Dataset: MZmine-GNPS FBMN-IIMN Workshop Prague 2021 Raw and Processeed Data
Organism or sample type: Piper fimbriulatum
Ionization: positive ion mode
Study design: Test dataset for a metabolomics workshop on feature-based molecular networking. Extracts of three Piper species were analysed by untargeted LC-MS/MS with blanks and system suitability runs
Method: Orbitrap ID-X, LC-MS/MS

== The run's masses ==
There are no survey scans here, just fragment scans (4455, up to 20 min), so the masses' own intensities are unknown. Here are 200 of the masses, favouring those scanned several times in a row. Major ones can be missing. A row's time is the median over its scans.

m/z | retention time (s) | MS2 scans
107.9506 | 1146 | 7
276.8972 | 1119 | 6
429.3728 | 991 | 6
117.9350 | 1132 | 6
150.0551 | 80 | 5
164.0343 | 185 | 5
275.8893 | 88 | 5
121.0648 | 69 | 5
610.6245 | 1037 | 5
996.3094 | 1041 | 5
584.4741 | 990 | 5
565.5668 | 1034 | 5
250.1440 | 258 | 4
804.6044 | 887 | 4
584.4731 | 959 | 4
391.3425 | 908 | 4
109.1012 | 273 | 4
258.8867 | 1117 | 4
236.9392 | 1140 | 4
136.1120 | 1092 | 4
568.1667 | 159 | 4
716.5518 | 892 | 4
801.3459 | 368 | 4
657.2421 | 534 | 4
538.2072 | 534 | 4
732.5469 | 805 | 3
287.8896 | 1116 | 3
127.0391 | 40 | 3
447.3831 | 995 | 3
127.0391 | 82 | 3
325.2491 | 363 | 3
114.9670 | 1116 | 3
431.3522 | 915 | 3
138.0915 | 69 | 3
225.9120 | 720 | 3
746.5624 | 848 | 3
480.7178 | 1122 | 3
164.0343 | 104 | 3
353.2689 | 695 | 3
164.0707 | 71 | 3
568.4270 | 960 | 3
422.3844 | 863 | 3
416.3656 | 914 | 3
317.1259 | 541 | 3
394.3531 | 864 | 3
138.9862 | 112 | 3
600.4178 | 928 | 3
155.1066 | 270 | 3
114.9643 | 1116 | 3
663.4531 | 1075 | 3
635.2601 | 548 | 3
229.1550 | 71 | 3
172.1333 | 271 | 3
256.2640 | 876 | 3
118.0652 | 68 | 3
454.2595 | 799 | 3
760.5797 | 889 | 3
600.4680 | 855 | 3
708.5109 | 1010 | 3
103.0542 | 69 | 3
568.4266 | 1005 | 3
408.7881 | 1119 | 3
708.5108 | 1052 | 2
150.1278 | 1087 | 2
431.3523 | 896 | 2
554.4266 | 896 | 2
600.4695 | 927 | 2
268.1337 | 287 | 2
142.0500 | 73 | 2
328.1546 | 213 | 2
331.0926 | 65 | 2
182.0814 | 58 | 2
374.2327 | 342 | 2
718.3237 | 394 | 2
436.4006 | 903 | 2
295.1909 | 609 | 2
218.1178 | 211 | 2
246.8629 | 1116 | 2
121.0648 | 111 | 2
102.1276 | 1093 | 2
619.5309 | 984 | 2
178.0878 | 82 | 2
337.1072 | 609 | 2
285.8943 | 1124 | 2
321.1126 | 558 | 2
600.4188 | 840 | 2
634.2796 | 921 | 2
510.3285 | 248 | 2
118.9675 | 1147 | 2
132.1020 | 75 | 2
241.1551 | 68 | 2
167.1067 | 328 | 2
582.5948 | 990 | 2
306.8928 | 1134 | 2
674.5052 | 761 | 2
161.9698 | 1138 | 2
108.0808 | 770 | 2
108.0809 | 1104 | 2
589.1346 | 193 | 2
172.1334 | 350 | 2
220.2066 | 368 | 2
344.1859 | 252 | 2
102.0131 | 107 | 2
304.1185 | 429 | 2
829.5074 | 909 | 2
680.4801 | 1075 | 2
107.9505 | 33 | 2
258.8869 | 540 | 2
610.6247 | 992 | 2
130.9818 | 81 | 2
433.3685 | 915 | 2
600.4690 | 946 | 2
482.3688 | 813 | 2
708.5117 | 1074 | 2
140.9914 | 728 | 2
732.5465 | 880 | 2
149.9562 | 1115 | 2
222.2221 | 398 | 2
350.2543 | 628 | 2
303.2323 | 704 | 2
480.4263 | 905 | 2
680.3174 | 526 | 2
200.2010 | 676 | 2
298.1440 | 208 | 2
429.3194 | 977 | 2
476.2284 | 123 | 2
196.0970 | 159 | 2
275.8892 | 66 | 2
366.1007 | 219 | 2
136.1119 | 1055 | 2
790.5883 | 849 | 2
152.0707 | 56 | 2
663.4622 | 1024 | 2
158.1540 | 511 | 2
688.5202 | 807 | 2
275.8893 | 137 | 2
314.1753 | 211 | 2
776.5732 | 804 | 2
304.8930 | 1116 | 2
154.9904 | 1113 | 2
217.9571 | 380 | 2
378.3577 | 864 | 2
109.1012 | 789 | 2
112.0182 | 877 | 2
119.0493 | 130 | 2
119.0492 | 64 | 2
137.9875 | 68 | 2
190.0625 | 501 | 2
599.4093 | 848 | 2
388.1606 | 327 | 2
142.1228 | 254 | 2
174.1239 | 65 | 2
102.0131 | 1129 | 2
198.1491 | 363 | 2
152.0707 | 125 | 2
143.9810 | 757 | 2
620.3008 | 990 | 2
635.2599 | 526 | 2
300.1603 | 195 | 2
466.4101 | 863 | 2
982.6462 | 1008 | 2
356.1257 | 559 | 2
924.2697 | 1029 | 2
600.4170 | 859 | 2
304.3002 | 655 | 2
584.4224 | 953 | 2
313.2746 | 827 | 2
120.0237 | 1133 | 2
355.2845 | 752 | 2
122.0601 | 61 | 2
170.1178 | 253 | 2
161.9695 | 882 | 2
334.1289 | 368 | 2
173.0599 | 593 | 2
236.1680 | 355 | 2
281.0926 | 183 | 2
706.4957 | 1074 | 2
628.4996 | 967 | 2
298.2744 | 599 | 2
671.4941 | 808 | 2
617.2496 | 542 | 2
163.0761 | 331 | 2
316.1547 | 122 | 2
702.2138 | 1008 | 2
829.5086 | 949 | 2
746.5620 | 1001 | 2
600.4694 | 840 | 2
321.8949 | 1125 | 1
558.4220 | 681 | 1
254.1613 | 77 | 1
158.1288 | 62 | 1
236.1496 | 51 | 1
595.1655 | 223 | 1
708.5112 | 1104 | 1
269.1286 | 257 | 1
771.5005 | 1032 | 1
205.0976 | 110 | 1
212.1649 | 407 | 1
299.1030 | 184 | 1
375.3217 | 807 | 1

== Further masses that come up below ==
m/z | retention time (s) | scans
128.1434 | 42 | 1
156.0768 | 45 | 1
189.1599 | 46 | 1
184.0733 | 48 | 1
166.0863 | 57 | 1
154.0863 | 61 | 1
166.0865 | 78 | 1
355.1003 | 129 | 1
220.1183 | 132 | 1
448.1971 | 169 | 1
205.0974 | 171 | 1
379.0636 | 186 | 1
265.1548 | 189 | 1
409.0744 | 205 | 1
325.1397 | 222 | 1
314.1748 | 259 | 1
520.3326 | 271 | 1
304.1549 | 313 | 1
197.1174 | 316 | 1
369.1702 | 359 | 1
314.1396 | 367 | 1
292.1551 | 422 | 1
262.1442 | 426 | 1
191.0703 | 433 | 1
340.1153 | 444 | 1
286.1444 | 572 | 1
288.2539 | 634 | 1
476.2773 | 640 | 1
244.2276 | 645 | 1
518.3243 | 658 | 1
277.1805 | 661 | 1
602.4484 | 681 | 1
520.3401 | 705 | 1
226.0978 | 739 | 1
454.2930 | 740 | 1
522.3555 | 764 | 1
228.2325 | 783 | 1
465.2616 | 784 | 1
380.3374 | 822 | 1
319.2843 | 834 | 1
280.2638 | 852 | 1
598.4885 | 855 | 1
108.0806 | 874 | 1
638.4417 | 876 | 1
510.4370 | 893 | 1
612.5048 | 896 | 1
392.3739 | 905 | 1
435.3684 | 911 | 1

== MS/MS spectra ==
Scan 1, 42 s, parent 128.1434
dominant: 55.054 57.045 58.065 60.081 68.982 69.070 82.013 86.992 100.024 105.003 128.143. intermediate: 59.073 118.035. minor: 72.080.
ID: [M]+ of C8H18N; best candidate, uncertain: trimethyl(pent-4-enyl)azanium, C=CCCC[N+](C)(C)C. Some main peaks are unassigned, so the spectrum may be mixed.

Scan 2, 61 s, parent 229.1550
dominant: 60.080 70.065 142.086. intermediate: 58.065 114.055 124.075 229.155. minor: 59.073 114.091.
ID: [M]+ of C11H21N2O3; best candidate, uncertain: Tmap, CC(C(=O)N1CCCC1C(=O)[O-])[N+](C)(C)C. Class: Carboxylic acids and derivatives.
Structure candidates for C11H20N2O3 [M]+, most likely first:
  Tmap, CC(C(=O)N1CCCC1C(=O)[O-])[N+](C)(C)C, p=70%
  other, p=30%
Fragment ions:
  229.155 = C11H21N2O3+ (precursor)
  142.086 = C7H12NO2+ loss of C4H9NO
  124.075 = C7H10NO+ loss of C4H11NO2
  114.055 = C5H8NO2+ loss of C6H13NO
  70.065 = C4H8N+ loss of C7H13NO3
  60.080 = C3H10N+ loss of C8H11NO3
  58.065 = C3H8N+ loss of C8H13NO3

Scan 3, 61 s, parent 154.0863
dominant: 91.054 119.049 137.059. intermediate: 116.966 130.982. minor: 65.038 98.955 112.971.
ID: Neutral formula C8H11NO2 ([M+H]+); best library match Dopamine, SMILES NCCc1ccc(O)c(O)c1.
Fragment ions:
  137.059 = C8H9O2+ loss of NH3
  119.049 = C8H7O+ loss of H2O + NH3
  91.054 = C7H7+ benzyl/tropylium
  65.038 = C5H5+ loss of C3H7NO2

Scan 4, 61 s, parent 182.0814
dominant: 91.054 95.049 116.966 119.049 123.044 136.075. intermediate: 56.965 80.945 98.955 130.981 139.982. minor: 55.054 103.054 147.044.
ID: [M+H]+ of C9H11NO3. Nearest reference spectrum Tyrosine, NC(Cc1ccc(O)cc1)C(=O)O; the fit is partial, so an isomer is as likely.
Fragment ions:
  136.075 = C8H10NO+ loss of CH2O2
  123.044 = C7H7O2+ loss of C2H5NO
  119.049 = C8H7O+ loss of CH5NO2
  95.049 = C6H7O+ loss of C3H5NO2
  91.054 = C7H7+ loss of C2H5NO3

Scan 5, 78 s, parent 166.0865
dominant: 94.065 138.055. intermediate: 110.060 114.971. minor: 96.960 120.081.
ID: [M+H]+ of C9H11NO2; best candidate, uncertain: benzocaine, CCOC(=O)c1ccc(N)cc1.
Structure candidates for C9H11NO2 [M+H]+, most likely first:
  benzocaine, CCOC(=O)c1ccc(N)cc1, p=65%
  Ethyl 3-aminobenzoate, CCOC(=O)c1cccc(N)c1, p=10%
  other, p=25%
Fragment ions:
  138.055 = C7H8NO2+ loss of C2H4
  110.060 = C6H8NO+ loss of C3H4O
  94.065 = C6H8N+ loss of C3H4O2

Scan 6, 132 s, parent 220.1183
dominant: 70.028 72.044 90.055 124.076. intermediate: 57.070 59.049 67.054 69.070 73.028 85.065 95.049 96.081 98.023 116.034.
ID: Neutral formula C9H17NO5 ([M+H]+); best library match pantothenic acid, SMILES CC(C)(CO)C(O)C(=O)NCCC(=O)O.
Fragment ions:
  124.076 = C7H10NO+
  116.034 = C4H6NO3+ (*C(=O)NCCC(=O)O)
  98.023 = C4H4NO2+
  96.081 = C6H10N+ loss of C3H8O5
  95.049 = C6H7O+
  90.055 = C3H8NO2+ loss of C6H10O3
  85.065 = C5H9O+ loss of C4H9NO4
  73.028 = C3H5O2+ loss of C6H13NO3
  72.044 = C3H6NO+ loss of C6H12O4
  70.028 = C3H4NO+ loss of C6H14O4
  69.070 = C5H9+ loss of C4H9NO5
  67.054 = C5H7+ loss of C4H11NO5
  59.049 = C3H7O+ loss of C6H11NO4
  57.070 = C4H9+ loss of C5H9NO5

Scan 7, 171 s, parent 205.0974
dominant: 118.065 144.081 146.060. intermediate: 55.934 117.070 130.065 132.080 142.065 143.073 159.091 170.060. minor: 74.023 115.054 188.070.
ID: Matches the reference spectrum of Tryptophan. Formula C11H12N2O2, ion [M+H]+, structure NC(Cc1c[nH]c2ccccc12)C(=O)O.
Fragment ions:
  188.070 = C11H10NO2+ loss of NH3
  170.060 = C11H8NO+ loss of H2O + NH3
  159.091 = C10H11N2+ tryptophan immonium
  146.060 = C9H8NO+ loss of C2H5NO
  144.081 = C10H10N+ loss of CH3NO2
  142.065 = C10H8N+ loss of CH5NO2
  132.080 = C9H10N+ (*Cc1c[nH]c2ccccc12)
  130.065 = C9H8N+ indolylmethyl (quinolinium)
  118.065 = C8H8N+ (*c1c[nH]c2ccccc12)
  117.070 = C9H9+ loss of C2H4N2O2
  115.054 = C9H7+ loss of C2H6N2O2
  74.023 = C2H4NO2+ loss of C9H9N

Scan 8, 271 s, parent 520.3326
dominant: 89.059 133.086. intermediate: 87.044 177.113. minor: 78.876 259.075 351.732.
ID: C22H46O12, seen as [M+NH4]+; assigned to undecaethylene glycol, OCCOCCOCCOCCOCCOCCOCCOCCOCCOCCOCCO.
Structure candidates for C22H46O12 [M+NH4]+, most likely first:
  undecaethylene glycol, OCCOCCOCCOCCOCCOCCOCCOCCOCCOCCOCCO, p=95%
  other, p=5%
Fragment ions:
  177.113 = C8H17O4+ (*CCOCCOCCOCCO)
  133.086 = C6H13O3+ (*CCOCCOCCO)
  89.059 = C4H9O2+ (*CCOCCO)
  87.044 = C4H7O2+

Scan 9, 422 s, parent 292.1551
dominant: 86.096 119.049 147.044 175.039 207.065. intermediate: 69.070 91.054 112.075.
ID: [M+H]+ of C16H21NO4, probably COc1cc(C=CC(=O)N2CCCCC2)cc(OC)c1O.
Structure candidates for C16H21NO4 [M+H]+, most likely first:
  COc1cc(C=CC(=O)N2CCCCC2)cc(OC)c1O, p=77%
  other, p=23%
Fragment ions:
  207.065 = C11H11O4+ (*C(=O)C=Cc1cc(OC)c(O)c(OC)c1)
  175.039 = C10H7O3+ loss of C6H15NO
  147.044 = C9H7O2+ coumaroyl acylium
  119.049 = C8H7O+ loss of C8H15NO3
  112.075 = C6H10NO+ (*C(=O)N1CCCCC1)
  91.054 = C7H7+ benzyl/tropylium
  86.096 = C5H12N+ (*N1CCCCC1)
  69.070 = C5H9+

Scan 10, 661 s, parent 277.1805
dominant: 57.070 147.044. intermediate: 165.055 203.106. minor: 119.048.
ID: [M+H]+ of C17H24O3; best candidate, uncertain: 3,5-Di-tert-butyl-4-hydroxycinnamic acid, (E)-, CC(C)(C)c1cc(C=CC(=O)O)cc(C(C)(C)C)c1O.
Structure candidates for C17H24O3 [M+H]+, most likely first:
  3,5-Di-tert-butyl-4-hydroxycinnamic acid, (E)-, CC(C)(C)c1cc(C=CC(=O)O)cc(C(C)(C)C)c1O, p=68%
  other, p=32%
Fragment ions:
  203.106 = C13H15O2+ loss of C4H10O
  165.055 = C9H9O3+ loss of C8H16
  147.044 = C9H7O2+ loss of C8H18O
  57.070 = C4H9+

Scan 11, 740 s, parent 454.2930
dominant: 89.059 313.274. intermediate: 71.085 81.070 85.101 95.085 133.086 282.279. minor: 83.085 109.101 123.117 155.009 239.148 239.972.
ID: Level 3: LPE 16:0 | C21H44NO7P | [M+H]+.
Fragment ions:
  313.274 = C19H37O3+ loss of C2H8NO4P
  282.279 = C18H36NO+ loss of C3H9O6P
  155.009 = C3H8O5P+
  133.086 = C6H13O3+
  109.101 = C8H13+
  95.085 = C7H11+
  89.059 = C4H9O2+
  85.101 = C6H13+
  83.085 = C6H11+
  81.070 = C6H9+
  71.085 = C5H11+

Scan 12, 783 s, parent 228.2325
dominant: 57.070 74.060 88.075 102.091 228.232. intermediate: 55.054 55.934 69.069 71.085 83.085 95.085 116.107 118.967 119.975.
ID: Tetradecanamide, CCCCCCCCCCCCCC(N)=O or a close isomer (C14H29NO, [M+H]+). Class: Fatty Acyls.
Fragment ions:
  228.232 = C14H30NO+ (precursor)
  116.107 = C6H14NO+ loss of C8H16
  102.091 = C5H12NO+ loss of C9H18
  95.085 = C7H11+
  88.075 = C4H10NO+ loss of C10H20
  83.085 = C6H11+ loss of C8H19NO
  74.060 = C3H8NO+ loss of C11H22
  71.085 = C5H11+ loss of C9H19NO
  69.069 = C5H9+ loss of C9H21NO
  57.070 = C4H9+ loss of C10H21NO
  55.054 = C4H7+ loss of C10H23NO

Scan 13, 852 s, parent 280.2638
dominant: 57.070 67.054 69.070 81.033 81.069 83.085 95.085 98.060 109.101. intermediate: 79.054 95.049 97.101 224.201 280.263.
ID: A weak lead: FA 14:2 amide of isobutylamine, C18H33NO, [M+H]+.
Fragment ions:
  280.263 = C18H34NO+ (precursor)
  224.201 = C14H26NO+ loss of C4H8
  109.101 = C8H13+ loss of C10H21NO
  98.060 = C5H8NO+ loss of C13H26
  97.101 = C7H13+ loss of C11H21NO
  95.085 = C7H11+ loss of C11H23NO
  95.049 = C6H7O+ loss of C12H27N
  83.085 = C6H11+ loss of C12H23NO
  81.069 = C6H9+ loss of C12H25NO
  81.033 = C5H5O+ loss of C13H29N
  79.054 = C6H7+
  69.070 = C5H9+
  67.054 = C5H7+
  57.070 = C4H9+

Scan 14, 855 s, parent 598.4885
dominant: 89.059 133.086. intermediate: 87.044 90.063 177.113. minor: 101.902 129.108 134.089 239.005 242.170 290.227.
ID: [M+NH4]+ of C31H64O9; a weak lead is CCCCCCCCCCCCCCCOCCOCCOCCOCCOCCOCCOCCOCCO or something close to it.
Fragment ions:
  87.044 = C4H7O2+

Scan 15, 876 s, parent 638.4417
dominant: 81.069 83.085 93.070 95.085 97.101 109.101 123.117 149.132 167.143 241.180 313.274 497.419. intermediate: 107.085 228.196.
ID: A weak lead: PE 27:0;O, C32H64NO9P, [M+H]+.
Fragment ions:
  497.419 = C30H57O5+ loss of C2H8NO4P
  313.274 = C19H37O3+
  241.180 = C14H25O3+
  228.196 = C13H26NO2+
  167.143 = C11H19O+
  149.132 = C11H17+
  123.117 = C9H15+
  109.101 = C8H13+
  107.085 = C8H11+
  97.101 = C7H13+
  95.085 = C7H11+
  93.070 = C7H9+
  83.085 = C6H11+
  81.069 = C6H9+

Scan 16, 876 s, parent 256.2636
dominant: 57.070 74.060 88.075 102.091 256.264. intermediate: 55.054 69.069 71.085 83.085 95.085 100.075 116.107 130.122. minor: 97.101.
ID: Neutral formula C16H33NO ([M+H]+); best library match Palmitamide, SMILES CCCCCCCCCCCCCCCC(N)=O. Chain isomers are possible.
Fragment ions:
  256.264 = C16H34NO+ (precursor)
  130.122 = C7H16NO+ loss of C9H18
  116.107 = C6H14NO+ loss of C10H20
  102.091 = C5H12NO+ loss of C11H22
  100.075 = C5H10NO+ loss of C11H24
  97.101 = C7H13+ loss of C9H21NO
  95.085 = C7H11+
  88.075 = C4H10NO+ loss of C12H24
  83.085 = C6H11+ loss of C10H23NO
  74.060 = C3H8NO+ loss of C13H26
  71.085 = C5H11+ loss of C11H23NO
  69.069 = C5H9+ loss of C11H25NO
  57.070 = C4H9+ loss of C12H25NO
  55.054 = C4H7+

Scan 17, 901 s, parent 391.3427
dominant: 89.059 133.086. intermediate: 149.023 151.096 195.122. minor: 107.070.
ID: Likely 2-[2-[2-(2-tetradecoxyethoxy)ethoxy]ethoxy]ethanol, CCCCCCCCCCCCCCOCCOCCOCCOCCO or a close isomer (C22H46O5, [M+H]+). Class: Organooxygen compounds.
Fragment ions:
  195.122 = C8H19O5+ loss of C14H28
  151.096 = C6H15O4+

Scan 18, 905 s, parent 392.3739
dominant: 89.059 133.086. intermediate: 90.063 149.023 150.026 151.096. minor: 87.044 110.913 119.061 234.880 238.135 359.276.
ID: [M+NH4]+ of C22H46O4; a weak lead is 2-[2-(2-hexadecoxyethoxy)ethoxy]ethanol, CCCCCCCCCCCCCCCCOCCOCCOCCO or something close to it.
Fragment ions:
  151.096 = C6H15O4+

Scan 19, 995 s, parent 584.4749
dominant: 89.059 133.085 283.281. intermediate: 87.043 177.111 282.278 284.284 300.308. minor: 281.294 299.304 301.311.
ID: [M+NH4]+ of C30H62O9; a weak lead is CCCCCCCCCCCCCCOCCOCCOCCOCCOCCOCCOCCOCCO or something close to it.
Fragment ions:
  282.278 = C18H36NO+
  177.111 = C8H17O4+
  133.085 = C6H13O3+
  89.059 = C4H9O2+
  87.043 = C4H7O2+

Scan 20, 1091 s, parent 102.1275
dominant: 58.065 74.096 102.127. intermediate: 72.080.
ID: [M+H]+ of C6H15N, probably Triethylamine, CCN(CC)CC.
Structure candidates for C6H15N [M+H]+, most likely first:
  Triethylamine, CCN(CC)CC, p=81%
  other, p=19%
Fragment ions:
  102.127 = C6H16N+ (precursor)
  74.096 = C4H12N+ loss of C2H4
  72.080 = C4H10N+ loss of C2H6
  58.065 = C3H8N+ loss of C3H8

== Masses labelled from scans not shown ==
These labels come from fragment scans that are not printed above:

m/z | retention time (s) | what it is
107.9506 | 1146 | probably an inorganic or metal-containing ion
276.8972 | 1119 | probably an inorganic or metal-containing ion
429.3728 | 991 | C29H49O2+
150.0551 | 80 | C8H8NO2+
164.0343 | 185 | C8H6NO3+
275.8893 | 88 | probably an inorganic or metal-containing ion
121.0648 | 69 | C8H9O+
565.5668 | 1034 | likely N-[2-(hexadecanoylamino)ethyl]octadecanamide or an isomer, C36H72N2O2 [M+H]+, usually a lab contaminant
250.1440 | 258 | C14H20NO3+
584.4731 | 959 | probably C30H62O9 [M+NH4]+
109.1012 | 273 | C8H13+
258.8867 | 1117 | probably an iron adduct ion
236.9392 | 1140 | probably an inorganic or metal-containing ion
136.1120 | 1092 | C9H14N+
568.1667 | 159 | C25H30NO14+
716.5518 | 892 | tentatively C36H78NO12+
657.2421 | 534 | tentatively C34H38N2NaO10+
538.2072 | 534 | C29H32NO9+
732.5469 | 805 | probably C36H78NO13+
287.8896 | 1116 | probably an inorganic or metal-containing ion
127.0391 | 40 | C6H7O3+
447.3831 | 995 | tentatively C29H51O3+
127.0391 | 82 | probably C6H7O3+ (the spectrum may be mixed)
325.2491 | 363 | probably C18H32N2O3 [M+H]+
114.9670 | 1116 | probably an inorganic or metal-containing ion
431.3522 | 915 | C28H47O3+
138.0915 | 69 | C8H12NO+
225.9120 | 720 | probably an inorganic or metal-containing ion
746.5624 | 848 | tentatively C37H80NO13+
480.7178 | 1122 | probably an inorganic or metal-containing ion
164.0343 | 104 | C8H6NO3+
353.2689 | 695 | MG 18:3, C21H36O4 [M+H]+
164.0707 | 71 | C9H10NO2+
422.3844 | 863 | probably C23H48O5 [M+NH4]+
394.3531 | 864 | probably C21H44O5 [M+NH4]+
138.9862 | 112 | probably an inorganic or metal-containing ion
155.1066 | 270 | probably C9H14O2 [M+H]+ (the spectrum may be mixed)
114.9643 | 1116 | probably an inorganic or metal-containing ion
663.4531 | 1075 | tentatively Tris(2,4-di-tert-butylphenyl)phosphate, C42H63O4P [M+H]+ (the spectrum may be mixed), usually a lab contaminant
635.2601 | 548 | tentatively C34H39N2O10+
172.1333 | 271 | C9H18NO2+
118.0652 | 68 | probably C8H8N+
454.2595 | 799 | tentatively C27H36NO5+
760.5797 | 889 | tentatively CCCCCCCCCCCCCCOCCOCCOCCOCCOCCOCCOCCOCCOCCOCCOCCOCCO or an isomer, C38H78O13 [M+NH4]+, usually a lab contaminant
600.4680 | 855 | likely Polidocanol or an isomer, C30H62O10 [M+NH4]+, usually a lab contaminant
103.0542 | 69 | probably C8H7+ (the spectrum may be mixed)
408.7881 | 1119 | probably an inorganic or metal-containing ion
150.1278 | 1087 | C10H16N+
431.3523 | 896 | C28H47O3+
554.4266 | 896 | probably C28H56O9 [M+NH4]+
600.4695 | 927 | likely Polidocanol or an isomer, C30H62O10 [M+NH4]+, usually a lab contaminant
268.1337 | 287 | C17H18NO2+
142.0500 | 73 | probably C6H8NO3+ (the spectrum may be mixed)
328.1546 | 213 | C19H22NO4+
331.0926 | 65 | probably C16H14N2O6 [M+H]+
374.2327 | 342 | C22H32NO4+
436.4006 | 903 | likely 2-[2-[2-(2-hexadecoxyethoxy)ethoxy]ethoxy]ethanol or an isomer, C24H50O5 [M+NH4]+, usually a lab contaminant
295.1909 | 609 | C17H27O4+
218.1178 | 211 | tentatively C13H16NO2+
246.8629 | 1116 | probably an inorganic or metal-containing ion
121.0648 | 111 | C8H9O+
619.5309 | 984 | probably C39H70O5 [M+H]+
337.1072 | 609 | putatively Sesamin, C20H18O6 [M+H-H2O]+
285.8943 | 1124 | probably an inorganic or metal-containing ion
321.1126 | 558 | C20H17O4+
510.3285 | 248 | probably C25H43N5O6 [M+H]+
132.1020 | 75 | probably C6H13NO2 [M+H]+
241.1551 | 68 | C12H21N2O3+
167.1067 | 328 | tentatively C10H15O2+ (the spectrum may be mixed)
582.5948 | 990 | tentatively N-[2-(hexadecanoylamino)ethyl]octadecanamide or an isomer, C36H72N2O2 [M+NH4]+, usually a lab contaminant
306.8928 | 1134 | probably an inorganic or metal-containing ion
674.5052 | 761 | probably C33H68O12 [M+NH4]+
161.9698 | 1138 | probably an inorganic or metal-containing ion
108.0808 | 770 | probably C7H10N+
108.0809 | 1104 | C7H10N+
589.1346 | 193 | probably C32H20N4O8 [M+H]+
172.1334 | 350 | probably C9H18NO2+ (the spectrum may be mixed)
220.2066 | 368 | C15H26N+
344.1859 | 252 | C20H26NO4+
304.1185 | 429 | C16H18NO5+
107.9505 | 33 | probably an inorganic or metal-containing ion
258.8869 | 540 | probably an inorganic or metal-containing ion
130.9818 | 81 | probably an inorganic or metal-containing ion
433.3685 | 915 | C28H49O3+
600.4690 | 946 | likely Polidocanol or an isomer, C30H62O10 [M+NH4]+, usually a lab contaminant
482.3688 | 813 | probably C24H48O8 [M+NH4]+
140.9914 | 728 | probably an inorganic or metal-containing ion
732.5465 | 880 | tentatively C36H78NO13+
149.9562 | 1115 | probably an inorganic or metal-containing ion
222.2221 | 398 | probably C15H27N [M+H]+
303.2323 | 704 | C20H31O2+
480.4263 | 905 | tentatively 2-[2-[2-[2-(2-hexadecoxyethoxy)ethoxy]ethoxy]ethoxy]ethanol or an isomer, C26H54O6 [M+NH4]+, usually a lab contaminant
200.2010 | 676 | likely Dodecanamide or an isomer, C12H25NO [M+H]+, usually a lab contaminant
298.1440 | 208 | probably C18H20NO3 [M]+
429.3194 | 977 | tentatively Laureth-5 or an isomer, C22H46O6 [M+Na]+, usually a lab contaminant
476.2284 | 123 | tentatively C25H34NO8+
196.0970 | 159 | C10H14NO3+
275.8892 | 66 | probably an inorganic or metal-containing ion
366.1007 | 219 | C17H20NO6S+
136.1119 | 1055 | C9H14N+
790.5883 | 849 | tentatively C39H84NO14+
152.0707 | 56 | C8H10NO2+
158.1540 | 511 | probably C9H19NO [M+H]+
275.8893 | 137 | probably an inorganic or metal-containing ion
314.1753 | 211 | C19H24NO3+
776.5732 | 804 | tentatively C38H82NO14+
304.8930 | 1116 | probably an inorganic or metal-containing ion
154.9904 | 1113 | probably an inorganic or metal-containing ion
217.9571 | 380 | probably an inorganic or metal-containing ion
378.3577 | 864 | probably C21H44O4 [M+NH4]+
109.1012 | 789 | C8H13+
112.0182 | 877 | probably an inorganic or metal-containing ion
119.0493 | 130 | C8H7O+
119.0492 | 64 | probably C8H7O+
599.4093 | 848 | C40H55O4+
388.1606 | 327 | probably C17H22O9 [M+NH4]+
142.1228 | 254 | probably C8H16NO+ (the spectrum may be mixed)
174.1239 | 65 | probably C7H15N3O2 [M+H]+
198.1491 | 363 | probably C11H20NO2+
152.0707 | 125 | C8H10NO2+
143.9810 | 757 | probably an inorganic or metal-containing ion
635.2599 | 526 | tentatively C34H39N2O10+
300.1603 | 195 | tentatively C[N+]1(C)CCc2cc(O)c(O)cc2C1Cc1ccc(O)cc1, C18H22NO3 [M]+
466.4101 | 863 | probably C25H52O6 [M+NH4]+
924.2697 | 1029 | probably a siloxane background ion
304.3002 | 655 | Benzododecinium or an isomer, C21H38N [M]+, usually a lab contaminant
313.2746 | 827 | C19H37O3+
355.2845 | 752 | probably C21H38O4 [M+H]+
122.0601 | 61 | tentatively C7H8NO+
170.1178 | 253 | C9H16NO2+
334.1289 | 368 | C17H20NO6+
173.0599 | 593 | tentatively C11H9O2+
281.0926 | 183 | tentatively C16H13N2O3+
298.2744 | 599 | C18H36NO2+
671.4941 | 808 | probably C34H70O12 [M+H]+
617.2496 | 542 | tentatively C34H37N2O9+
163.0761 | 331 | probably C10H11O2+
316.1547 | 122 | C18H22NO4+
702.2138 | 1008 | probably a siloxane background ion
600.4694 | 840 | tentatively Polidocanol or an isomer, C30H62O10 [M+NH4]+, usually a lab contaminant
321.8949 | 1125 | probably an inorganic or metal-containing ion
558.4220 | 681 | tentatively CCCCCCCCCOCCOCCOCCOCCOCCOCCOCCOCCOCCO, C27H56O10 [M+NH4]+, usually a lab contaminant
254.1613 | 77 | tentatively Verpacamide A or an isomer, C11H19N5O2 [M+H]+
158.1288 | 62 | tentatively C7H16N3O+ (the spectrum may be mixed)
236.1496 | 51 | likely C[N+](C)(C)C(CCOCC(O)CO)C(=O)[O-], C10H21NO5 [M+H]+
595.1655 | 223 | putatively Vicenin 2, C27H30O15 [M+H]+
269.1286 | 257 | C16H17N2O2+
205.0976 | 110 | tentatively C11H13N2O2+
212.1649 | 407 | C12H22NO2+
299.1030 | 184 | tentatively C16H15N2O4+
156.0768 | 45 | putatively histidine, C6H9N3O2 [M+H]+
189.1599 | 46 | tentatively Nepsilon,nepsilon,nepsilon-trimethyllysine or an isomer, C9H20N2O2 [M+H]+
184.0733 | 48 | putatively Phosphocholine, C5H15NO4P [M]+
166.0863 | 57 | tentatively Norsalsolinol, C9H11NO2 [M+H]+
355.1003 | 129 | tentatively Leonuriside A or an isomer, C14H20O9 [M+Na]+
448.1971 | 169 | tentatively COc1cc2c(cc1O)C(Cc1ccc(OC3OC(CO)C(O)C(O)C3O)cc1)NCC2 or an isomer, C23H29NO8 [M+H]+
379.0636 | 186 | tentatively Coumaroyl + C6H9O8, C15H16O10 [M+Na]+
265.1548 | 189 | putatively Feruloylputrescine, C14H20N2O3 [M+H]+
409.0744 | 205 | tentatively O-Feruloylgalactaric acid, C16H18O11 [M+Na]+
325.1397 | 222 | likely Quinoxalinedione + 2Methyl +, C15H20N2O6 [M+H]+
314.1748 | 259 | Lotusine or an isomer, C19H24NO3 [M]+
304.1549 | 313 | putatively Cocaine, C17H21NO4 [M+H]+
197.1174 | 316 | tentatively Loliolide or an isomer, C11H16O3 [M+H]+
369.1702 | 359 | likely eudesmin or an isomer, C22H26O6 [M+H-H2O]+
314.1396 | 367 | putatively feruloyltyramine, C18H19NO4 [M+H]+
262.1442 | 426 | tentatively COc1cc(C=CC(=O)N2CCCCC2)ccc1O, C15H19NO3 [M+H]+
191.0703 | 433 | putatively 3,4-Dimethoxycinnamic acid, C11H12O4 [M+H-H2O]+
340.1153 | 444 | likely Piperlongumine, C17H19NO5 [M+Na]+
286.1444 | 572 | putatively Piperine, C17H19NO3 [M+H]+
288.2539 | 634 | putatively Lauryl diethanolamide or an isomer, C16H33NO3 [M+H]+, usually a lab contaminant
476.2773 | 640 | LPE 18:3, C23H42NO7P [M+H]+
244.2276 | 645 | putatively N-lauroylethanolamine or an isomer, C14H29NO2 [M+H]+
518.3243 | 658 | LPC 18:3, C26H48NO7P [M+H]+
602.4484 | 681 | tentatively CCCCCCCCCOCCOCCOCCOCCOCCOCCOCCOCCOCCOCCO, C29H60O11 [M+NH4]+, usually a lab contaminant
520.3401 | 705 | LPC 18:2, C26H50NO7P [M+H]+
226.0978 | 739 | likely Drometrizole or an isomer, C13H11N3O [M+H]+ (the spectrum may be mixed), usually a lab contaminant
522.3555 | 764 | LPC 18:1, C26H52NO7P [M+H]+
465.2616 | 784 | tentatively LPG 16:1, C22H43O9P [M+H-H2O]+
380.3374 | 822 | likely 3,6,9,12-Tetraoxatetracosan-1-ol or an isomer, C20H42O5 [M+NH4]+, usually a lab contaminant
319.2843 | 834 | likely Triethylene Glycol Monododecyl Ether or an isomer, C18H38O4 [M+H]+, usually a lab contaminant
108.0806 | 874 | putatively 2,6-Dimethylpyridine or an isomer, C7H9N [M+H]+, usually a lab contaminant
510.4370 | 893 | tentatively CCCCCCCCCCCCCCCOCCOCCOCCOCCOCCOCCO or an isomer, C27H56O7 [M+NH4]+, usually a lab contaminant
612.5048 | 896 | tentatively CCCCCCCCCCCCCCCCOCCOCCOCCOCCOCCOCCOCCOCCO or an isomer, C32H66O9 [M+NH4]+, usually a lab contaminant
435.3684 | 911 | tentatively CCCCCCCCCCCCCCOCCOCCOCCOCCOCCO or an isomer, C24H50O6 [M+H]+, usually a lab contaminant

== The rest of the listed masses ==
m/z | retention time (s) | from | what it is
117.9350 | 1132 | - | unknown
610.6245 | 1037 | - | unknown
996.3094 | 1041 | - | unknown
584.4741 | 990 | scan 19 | tentatively CCCCCCCCCCCCCCOCCOCCOCCOCCOCCOCCOCCOCCO or an isomer, C30H62O9 [M+NH4]+, usually a lab contaminant
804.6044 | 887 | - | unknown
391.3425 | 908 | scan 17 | likely 2-[2-[2-(2-tetradecoxyethoxy)ethoxy]ethoxy]ethanol or an isomer, C22H46O5 [M+H]+, usually a lab contaminant
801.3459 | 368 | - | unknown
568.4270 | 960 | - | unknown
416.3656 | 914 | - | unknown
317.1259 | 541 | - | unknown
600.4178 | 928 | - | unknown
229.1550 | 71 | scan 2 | tentatively Tmap, C11H21N2O3 [M]+
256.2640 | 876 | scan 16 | putatively Palmitamide or an isomer, C16H33NO [M+H]+, usually a lab contaminant
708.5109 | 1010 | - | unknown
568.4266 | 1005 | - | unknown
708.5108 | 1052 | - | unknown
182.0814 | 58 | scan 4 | tentatively Tyrosine or an isomer, C9H11NO3 [M+H]+
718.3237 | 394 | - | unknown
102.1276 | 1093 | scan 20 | likely Triethylamine, C6H15N [M+H]+, usually a lab contaminant
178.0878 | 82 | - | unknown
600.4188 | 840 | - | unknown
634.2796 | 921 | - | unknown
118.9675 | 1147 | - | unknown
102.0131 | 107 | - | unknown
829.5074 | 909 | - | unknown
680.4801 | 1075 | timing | probably [M+NH4]+ of the molecule that gives 663.4531 (tentatively Tris(2,4-di-tert-butylphenyl)phosphate), usually a lab contaminant
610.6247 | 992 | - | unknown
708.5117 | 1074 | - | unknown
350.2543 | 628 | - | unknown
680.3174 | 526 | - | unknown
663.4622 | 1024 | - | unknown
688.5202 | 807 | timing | probably [M+NH4]+ of the molecule that gives 671.4941 (C34H70O12)
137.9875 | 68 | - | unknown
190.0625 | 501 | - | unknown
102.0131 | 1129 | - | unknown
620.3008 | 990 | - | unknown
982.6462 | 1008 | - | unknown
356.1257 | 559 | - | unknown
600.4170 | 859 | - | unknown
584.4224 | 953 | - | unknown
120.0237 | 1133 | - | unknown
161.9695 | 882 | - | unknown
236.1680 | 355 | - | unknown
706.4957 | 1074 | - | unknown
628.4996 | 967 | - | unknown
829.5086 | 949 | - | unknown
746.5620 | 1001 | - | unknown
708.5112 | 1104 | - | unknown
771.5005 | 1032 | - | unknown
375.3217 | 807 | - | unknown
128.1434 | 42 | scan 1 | tentatively trimethyl(pent-4-enyl)azanium, C8H18N [M]+ (the spectrum may be mixed)
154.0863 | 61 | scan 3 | putatively Dopamine, C8H11NO2 [M+H]+
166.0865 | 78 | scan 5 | tentatively benzocaine, C9H11NO2 [M+H]+
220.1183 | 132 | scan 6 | putatively pantothenic acid, C9H17NO5 [M+H]+
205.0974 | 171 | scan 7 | putatively Tryptophan, C11H12N2O2 [M+H]+
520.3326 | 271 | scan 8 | undecaethylene glycol, C22H46O12 [M+NH4]+, usually a lab contaminant
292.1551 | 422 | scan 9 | likely COc1cc(C=CC(=O)N2CCCCC2)cc(OC)c1O, C16H21NO4 [M+H]+
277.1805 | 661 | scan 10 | tentatively 3,5-Di-tert-butyl-4-hydroxycinnamic acid, (E)-, C17H24O3 [M+H]+, usually a lab contaminant
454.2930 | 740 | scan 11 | LPE 16:0, C21H44NO7P [M+H]+
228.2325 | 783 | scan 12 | Tetradecanamide or an isomer, C14H29NO [M+H]+, usually a lab contaminant
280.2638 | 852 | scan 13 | tentatively FA 14:2 amide of isobutylamine, C18H33NO [M+H]+
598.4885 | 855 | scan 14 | tentatively CCCCCCCCCCCCCCCOCCOCCOCCOCCOCCOCCOCCOCCO or an isomer, C31H64O9 [M+NH4]+, usually a lab contaminant
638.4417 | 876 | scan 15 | tentatively PE 27:0;O, C32H64NO9P [M+H]+
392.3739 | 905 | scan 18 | tentatively 2-[2-(2-hexadecoxyethoxy)ethoxy]ethanol or an isomer, C22H46O4 [M+NH4]+, usually a lab contaminant

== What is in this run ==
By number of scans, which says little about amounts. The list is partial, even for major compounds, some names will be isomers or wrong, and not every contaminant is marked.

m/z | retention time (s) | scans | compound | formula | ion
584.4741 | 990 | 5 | tentatively CCCCCCCCCCCCCCOCCOCCOCCOCCOCCOCCOCCOCCO or an isomer, usually a lab contaminant | C30H62O9 | [M+NH4]+
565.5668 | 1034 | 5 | likely N-[2-(hexadecanoylamino)ethyl]octadecanamide or an isomer, usually a lab contaminant | C36H72N2O2 | [M+H]+
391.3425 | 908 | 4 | likely 2-[2-[2-(2-tetradecoxyethoxy)ethoxy]ethoxy]ethanol or an isomer, usually a lab contaminant | C22H46O5 | [M+H]+
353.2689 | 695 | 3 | MG 18:3 | C21H36O4 | [M+H]+
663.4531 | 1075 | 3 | tentatively Tris(2,4-di-tert-butylphenyl)phosphate (the spectrum may be mixed), usually a lab contaminant | C42H63O4P | [M+H]+
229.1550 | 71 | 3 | tentatively Tmap | C11H21N2O3 | [M]+
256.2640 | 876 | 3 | putatively Palmitamide or an isomer, usually a lab contaminant | C16H33NO | [M+H]+
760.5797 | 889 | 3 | tentatively CCCCCCCCCCCCCCOCCOCCOCCOCCOCCOCCOCCOCCOCCOCCOCCOCCO or an isomer, usually a lab contaminant | C38H78O13 | [M+NH4]+
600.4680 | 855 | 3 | likely Polidocanol or an isomer, usually a lab contaminant | C30H62O10 | [M+NH4]+
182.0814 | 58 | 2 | tentatively Tyrosine or an isomer | C9H11NO3 | [M+H]+
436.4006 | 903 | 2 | likely 2-[2-[2-(2-hexadecoxyethoxy)ethoxy]ethoxy]ethanol or an isomer, usually a lab contaminant | C24H50O5 | [M+NH4]+
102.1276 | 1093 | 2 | likely Triethylamine, usually a lab contaminant | C6H15N | [M+H]+
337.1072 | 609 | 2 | putatively Sesamin | C20H18O6 | [M+H-H2O]+
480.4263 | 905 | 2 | tentatively 2-[2-[2-[2-(2-hexadecoxyethoxy)ethoxy]ethoxy]ethoxy]ethanol or an isomer, usually a lab contaminant | C26H54O6 | [M+NH4]+
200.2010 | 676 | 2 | likely Dodecanamide or an isomer, usually a lab contaminant | C12H25NO | [M+H]+
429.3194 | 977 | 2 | tentatively Laureth-5 or an isomer, usually a lab contaminant | C22H46O6 | [M+Na]+
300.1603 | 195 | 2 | tentatively C[N+]1(C)CCc2cc(O)c(O)cc2C1Cc1ccc(O)cc1 | C18H22NO3 | [M]+
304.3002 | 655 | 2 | Benzododecinium or an isomer, usually a lab contaminant | C21H38N | [M]+
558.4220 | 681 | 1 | tentatively CCCCCCCCCOCCOCCOCCOCCOCCOCCOCCOCCOCCO, usually a lab contaminant | C27H56O10 | [M+NH4]+
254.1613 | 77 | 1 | tentatively Verpacamide A or an isomer | C11H19N5O2 | [M+H]+
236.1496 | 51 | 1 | likely C[N+](C)(C)C(CCOCC(O)CO)C(=O)[O-] | C10H21NO5 | [M+H]+
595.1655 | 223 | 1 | putatively Vicenin 2 | C27H30O15 | [M+H]+
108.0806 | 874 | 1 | putatively 2,6-Dimethylpyridine or an isomer, usually a lab contaminant | C7H9N | [M+H]+
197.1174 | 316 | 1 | tentatively Loliolide or an isomer | C11H16O3 | [M+H]+
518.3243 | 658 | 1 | LPC 18:3 | C26H48NO7P | [M+H]+
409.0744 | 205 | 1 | tentatively O-Feruloylgalactaric acid | C16H18O11 | [M+Na]+
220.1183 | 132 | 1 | putatively pantothenic acid | C9H17NO5 | [M+H]+
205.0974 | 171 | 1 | putatively Tryptophan | C11H12N2O2 | [M+H]+
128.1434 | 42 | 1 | tentatively trimethyl(pent-4-enyl)azanium (the spectrum may be mixed) | C8H18N | [M]+
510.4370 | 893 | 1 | tentatively CCCCCCCCCCCCCCCOCCOCCOCCOCCOCCOCCO or an isomer, usually a lab contaminant | C27H56O7 | [M+NH4]+
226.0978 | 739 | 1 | likely Drometrizole or an isomer (the spectrum may be mixed), usually a lab contaminant | C13H11N3O | [M+H]+
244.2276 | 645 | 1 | putatively N-lauroylethanolamine or an isomer | C14H29NO2 | [M+H]+
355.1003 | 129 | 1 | tentatively Leonuriside A or an isomer | C14H20O9 | [M+Na]+
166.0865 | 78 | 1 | tentatively benzocaine | C9H11NO2 | [M+H]+
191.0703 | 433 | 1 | putatively 3,4-Dimethoxycinnamic acid | C11H12O4 | [M+H-H2O]+
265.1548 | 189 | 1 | putatively Feruloylputrescine | C14H20N2O3 | [M+H]+
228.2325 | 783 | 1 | Tetradecanamide or an isomer, usually a lab contaminant | C14H29NO | [M+H]+
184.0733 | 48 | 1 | putatively Phosphocholine | C5H15NO4P | [M]+
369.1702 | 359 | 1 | likely eudesmin or an isomer | C22H26O6 | [M+H-H2O]+
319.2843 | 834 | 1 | likely Triethylene Glycol Monododecyl Ether or an isomer, usually a lab contaminant | C18H38O4 | [M+H]+
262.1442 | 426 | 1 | tentatively COc1cc(C=CC(=O)N2CCCCC2)ccc1O | C15H19NO3 | [M+H]+
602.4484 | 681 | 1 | tentatively CCCCCCCCCOCCOCCOCCOCCOCCOCCOCCOCCOCCOCCO, usually a lab contaminant | C29H60O11 | [M+NH4]+
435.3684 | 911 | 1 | tentatively CCCCCCCCCCCCCCOCCOCCOCCOCCOCCO or an isomer, usually a lab contaminant | C24H50O6 | [M+H]+
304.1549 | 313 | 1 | putatively Cocaine | C17H21NO4 | [M+H]+
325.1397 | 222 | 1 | likely Quinoxalinedione + 2Methyl + | C15H20N2O6 | [M+H]+
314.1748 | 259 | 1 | Lotusine or an isomer | C19H24NO3 | [M]+
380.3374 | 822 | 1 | likely 3,6,9,12-Tetraoxatetracosan-1-ol or an isomer, usually a lab contaminant | C20H42O5 | [M+NH4]+
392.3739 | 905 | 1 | tentatively 2-[2-(2-hexadecoxyethoxy)ethoxy]ethanol or an isomer, usually a lab contaminant | C22H46O4 | [M+NH4]+
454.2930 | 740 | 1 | LPE 16:0 | C21H44NO7P | [M+H]+
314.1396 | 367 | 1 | putatively feruloyltyramine | C18H19NO4 | [M+H]+
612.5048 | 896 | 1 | tentatively CCCCCCCCCCCCCCCCOCCOCCOCCOCCOCCOCCOCCOCCO or an isomer, usually a lab contaminant | C32H66O9 | [M+NH4]+
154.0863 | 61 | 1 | putatively Dopamine | C8H11NO2 | [M+H]+
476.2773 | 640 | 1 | LPE 18:3 | C23H42NO7P | [M+H]+
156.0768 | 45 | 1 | putatively histidine | C6H9N3O2 | [M+H]+
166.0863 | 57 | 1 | tentatively Norsalsolinol | C9H11NO2 | [M+H]+
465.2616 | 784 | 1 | tentatively LPG 16:1 | C22H43O9P | [M+H-H2O]+
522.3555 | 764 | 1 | LPC 18:1 | C26H52NO7P | [M+H]+
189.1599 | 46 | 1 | tentatively Nepsilon,nepsilon,nepsilon-trimethyllysine or an isomer | C9H20N2O2 | [M+H]+
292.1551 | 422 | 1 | likely COc1cc(C=CC(=O)N2CCCCC2)cc(OC)c1O | C16H21NO4 | [M+H]+
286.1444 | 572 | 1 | putatively Piperine | C17H19NO3 | [M+H]+
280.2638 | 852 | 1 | tentatively FA 14:2 amide of isobutylamine | C18H33NO | [M+H]+
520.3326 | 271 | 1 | undecaethylene glycol, usually a lab contaminant | C22H46O12 | [M+NH4]+
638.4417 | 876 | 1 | tentatively PE 27:0;O | C32H64NO9P | [M+H]+
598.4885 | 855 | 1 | tentatively CCCCCCCCCCCCCCCOCCOCCOCCOCCOCCOCCOCCOCCO or an isomer, usually a lab contaminant | C31H64O9 | [M+NH4]+
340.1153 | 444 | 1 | likely Piperlongumine | C17H19NO5 | [M+Na]+
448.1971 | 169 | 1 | tentatively COc1cc2c(cc1O)C(Cc1ccc(OC3OC(CO)C(O)C(O)C3O)cc1)NCC2 or an isomer | C23H29NO8 | [M+H]+
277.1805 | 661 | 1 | tentatively 3,5-Di-tert-butyl-4-hydroxycinnamic acid, (E)-, usually a lab contaminant | C17H24O3 | [M+H]+
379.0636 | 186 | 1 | tentatively Coumaroyl + C6H9O8 | C15H16O10 | [M+Na]+
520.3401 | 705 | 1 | LPC 18:2 | C26H50NO7P | [M+H]+
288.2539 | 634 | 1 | putatively Lauryl diethanolamide or an isomer, usually a lab contaminant | C16H33NO3 | [M+H]+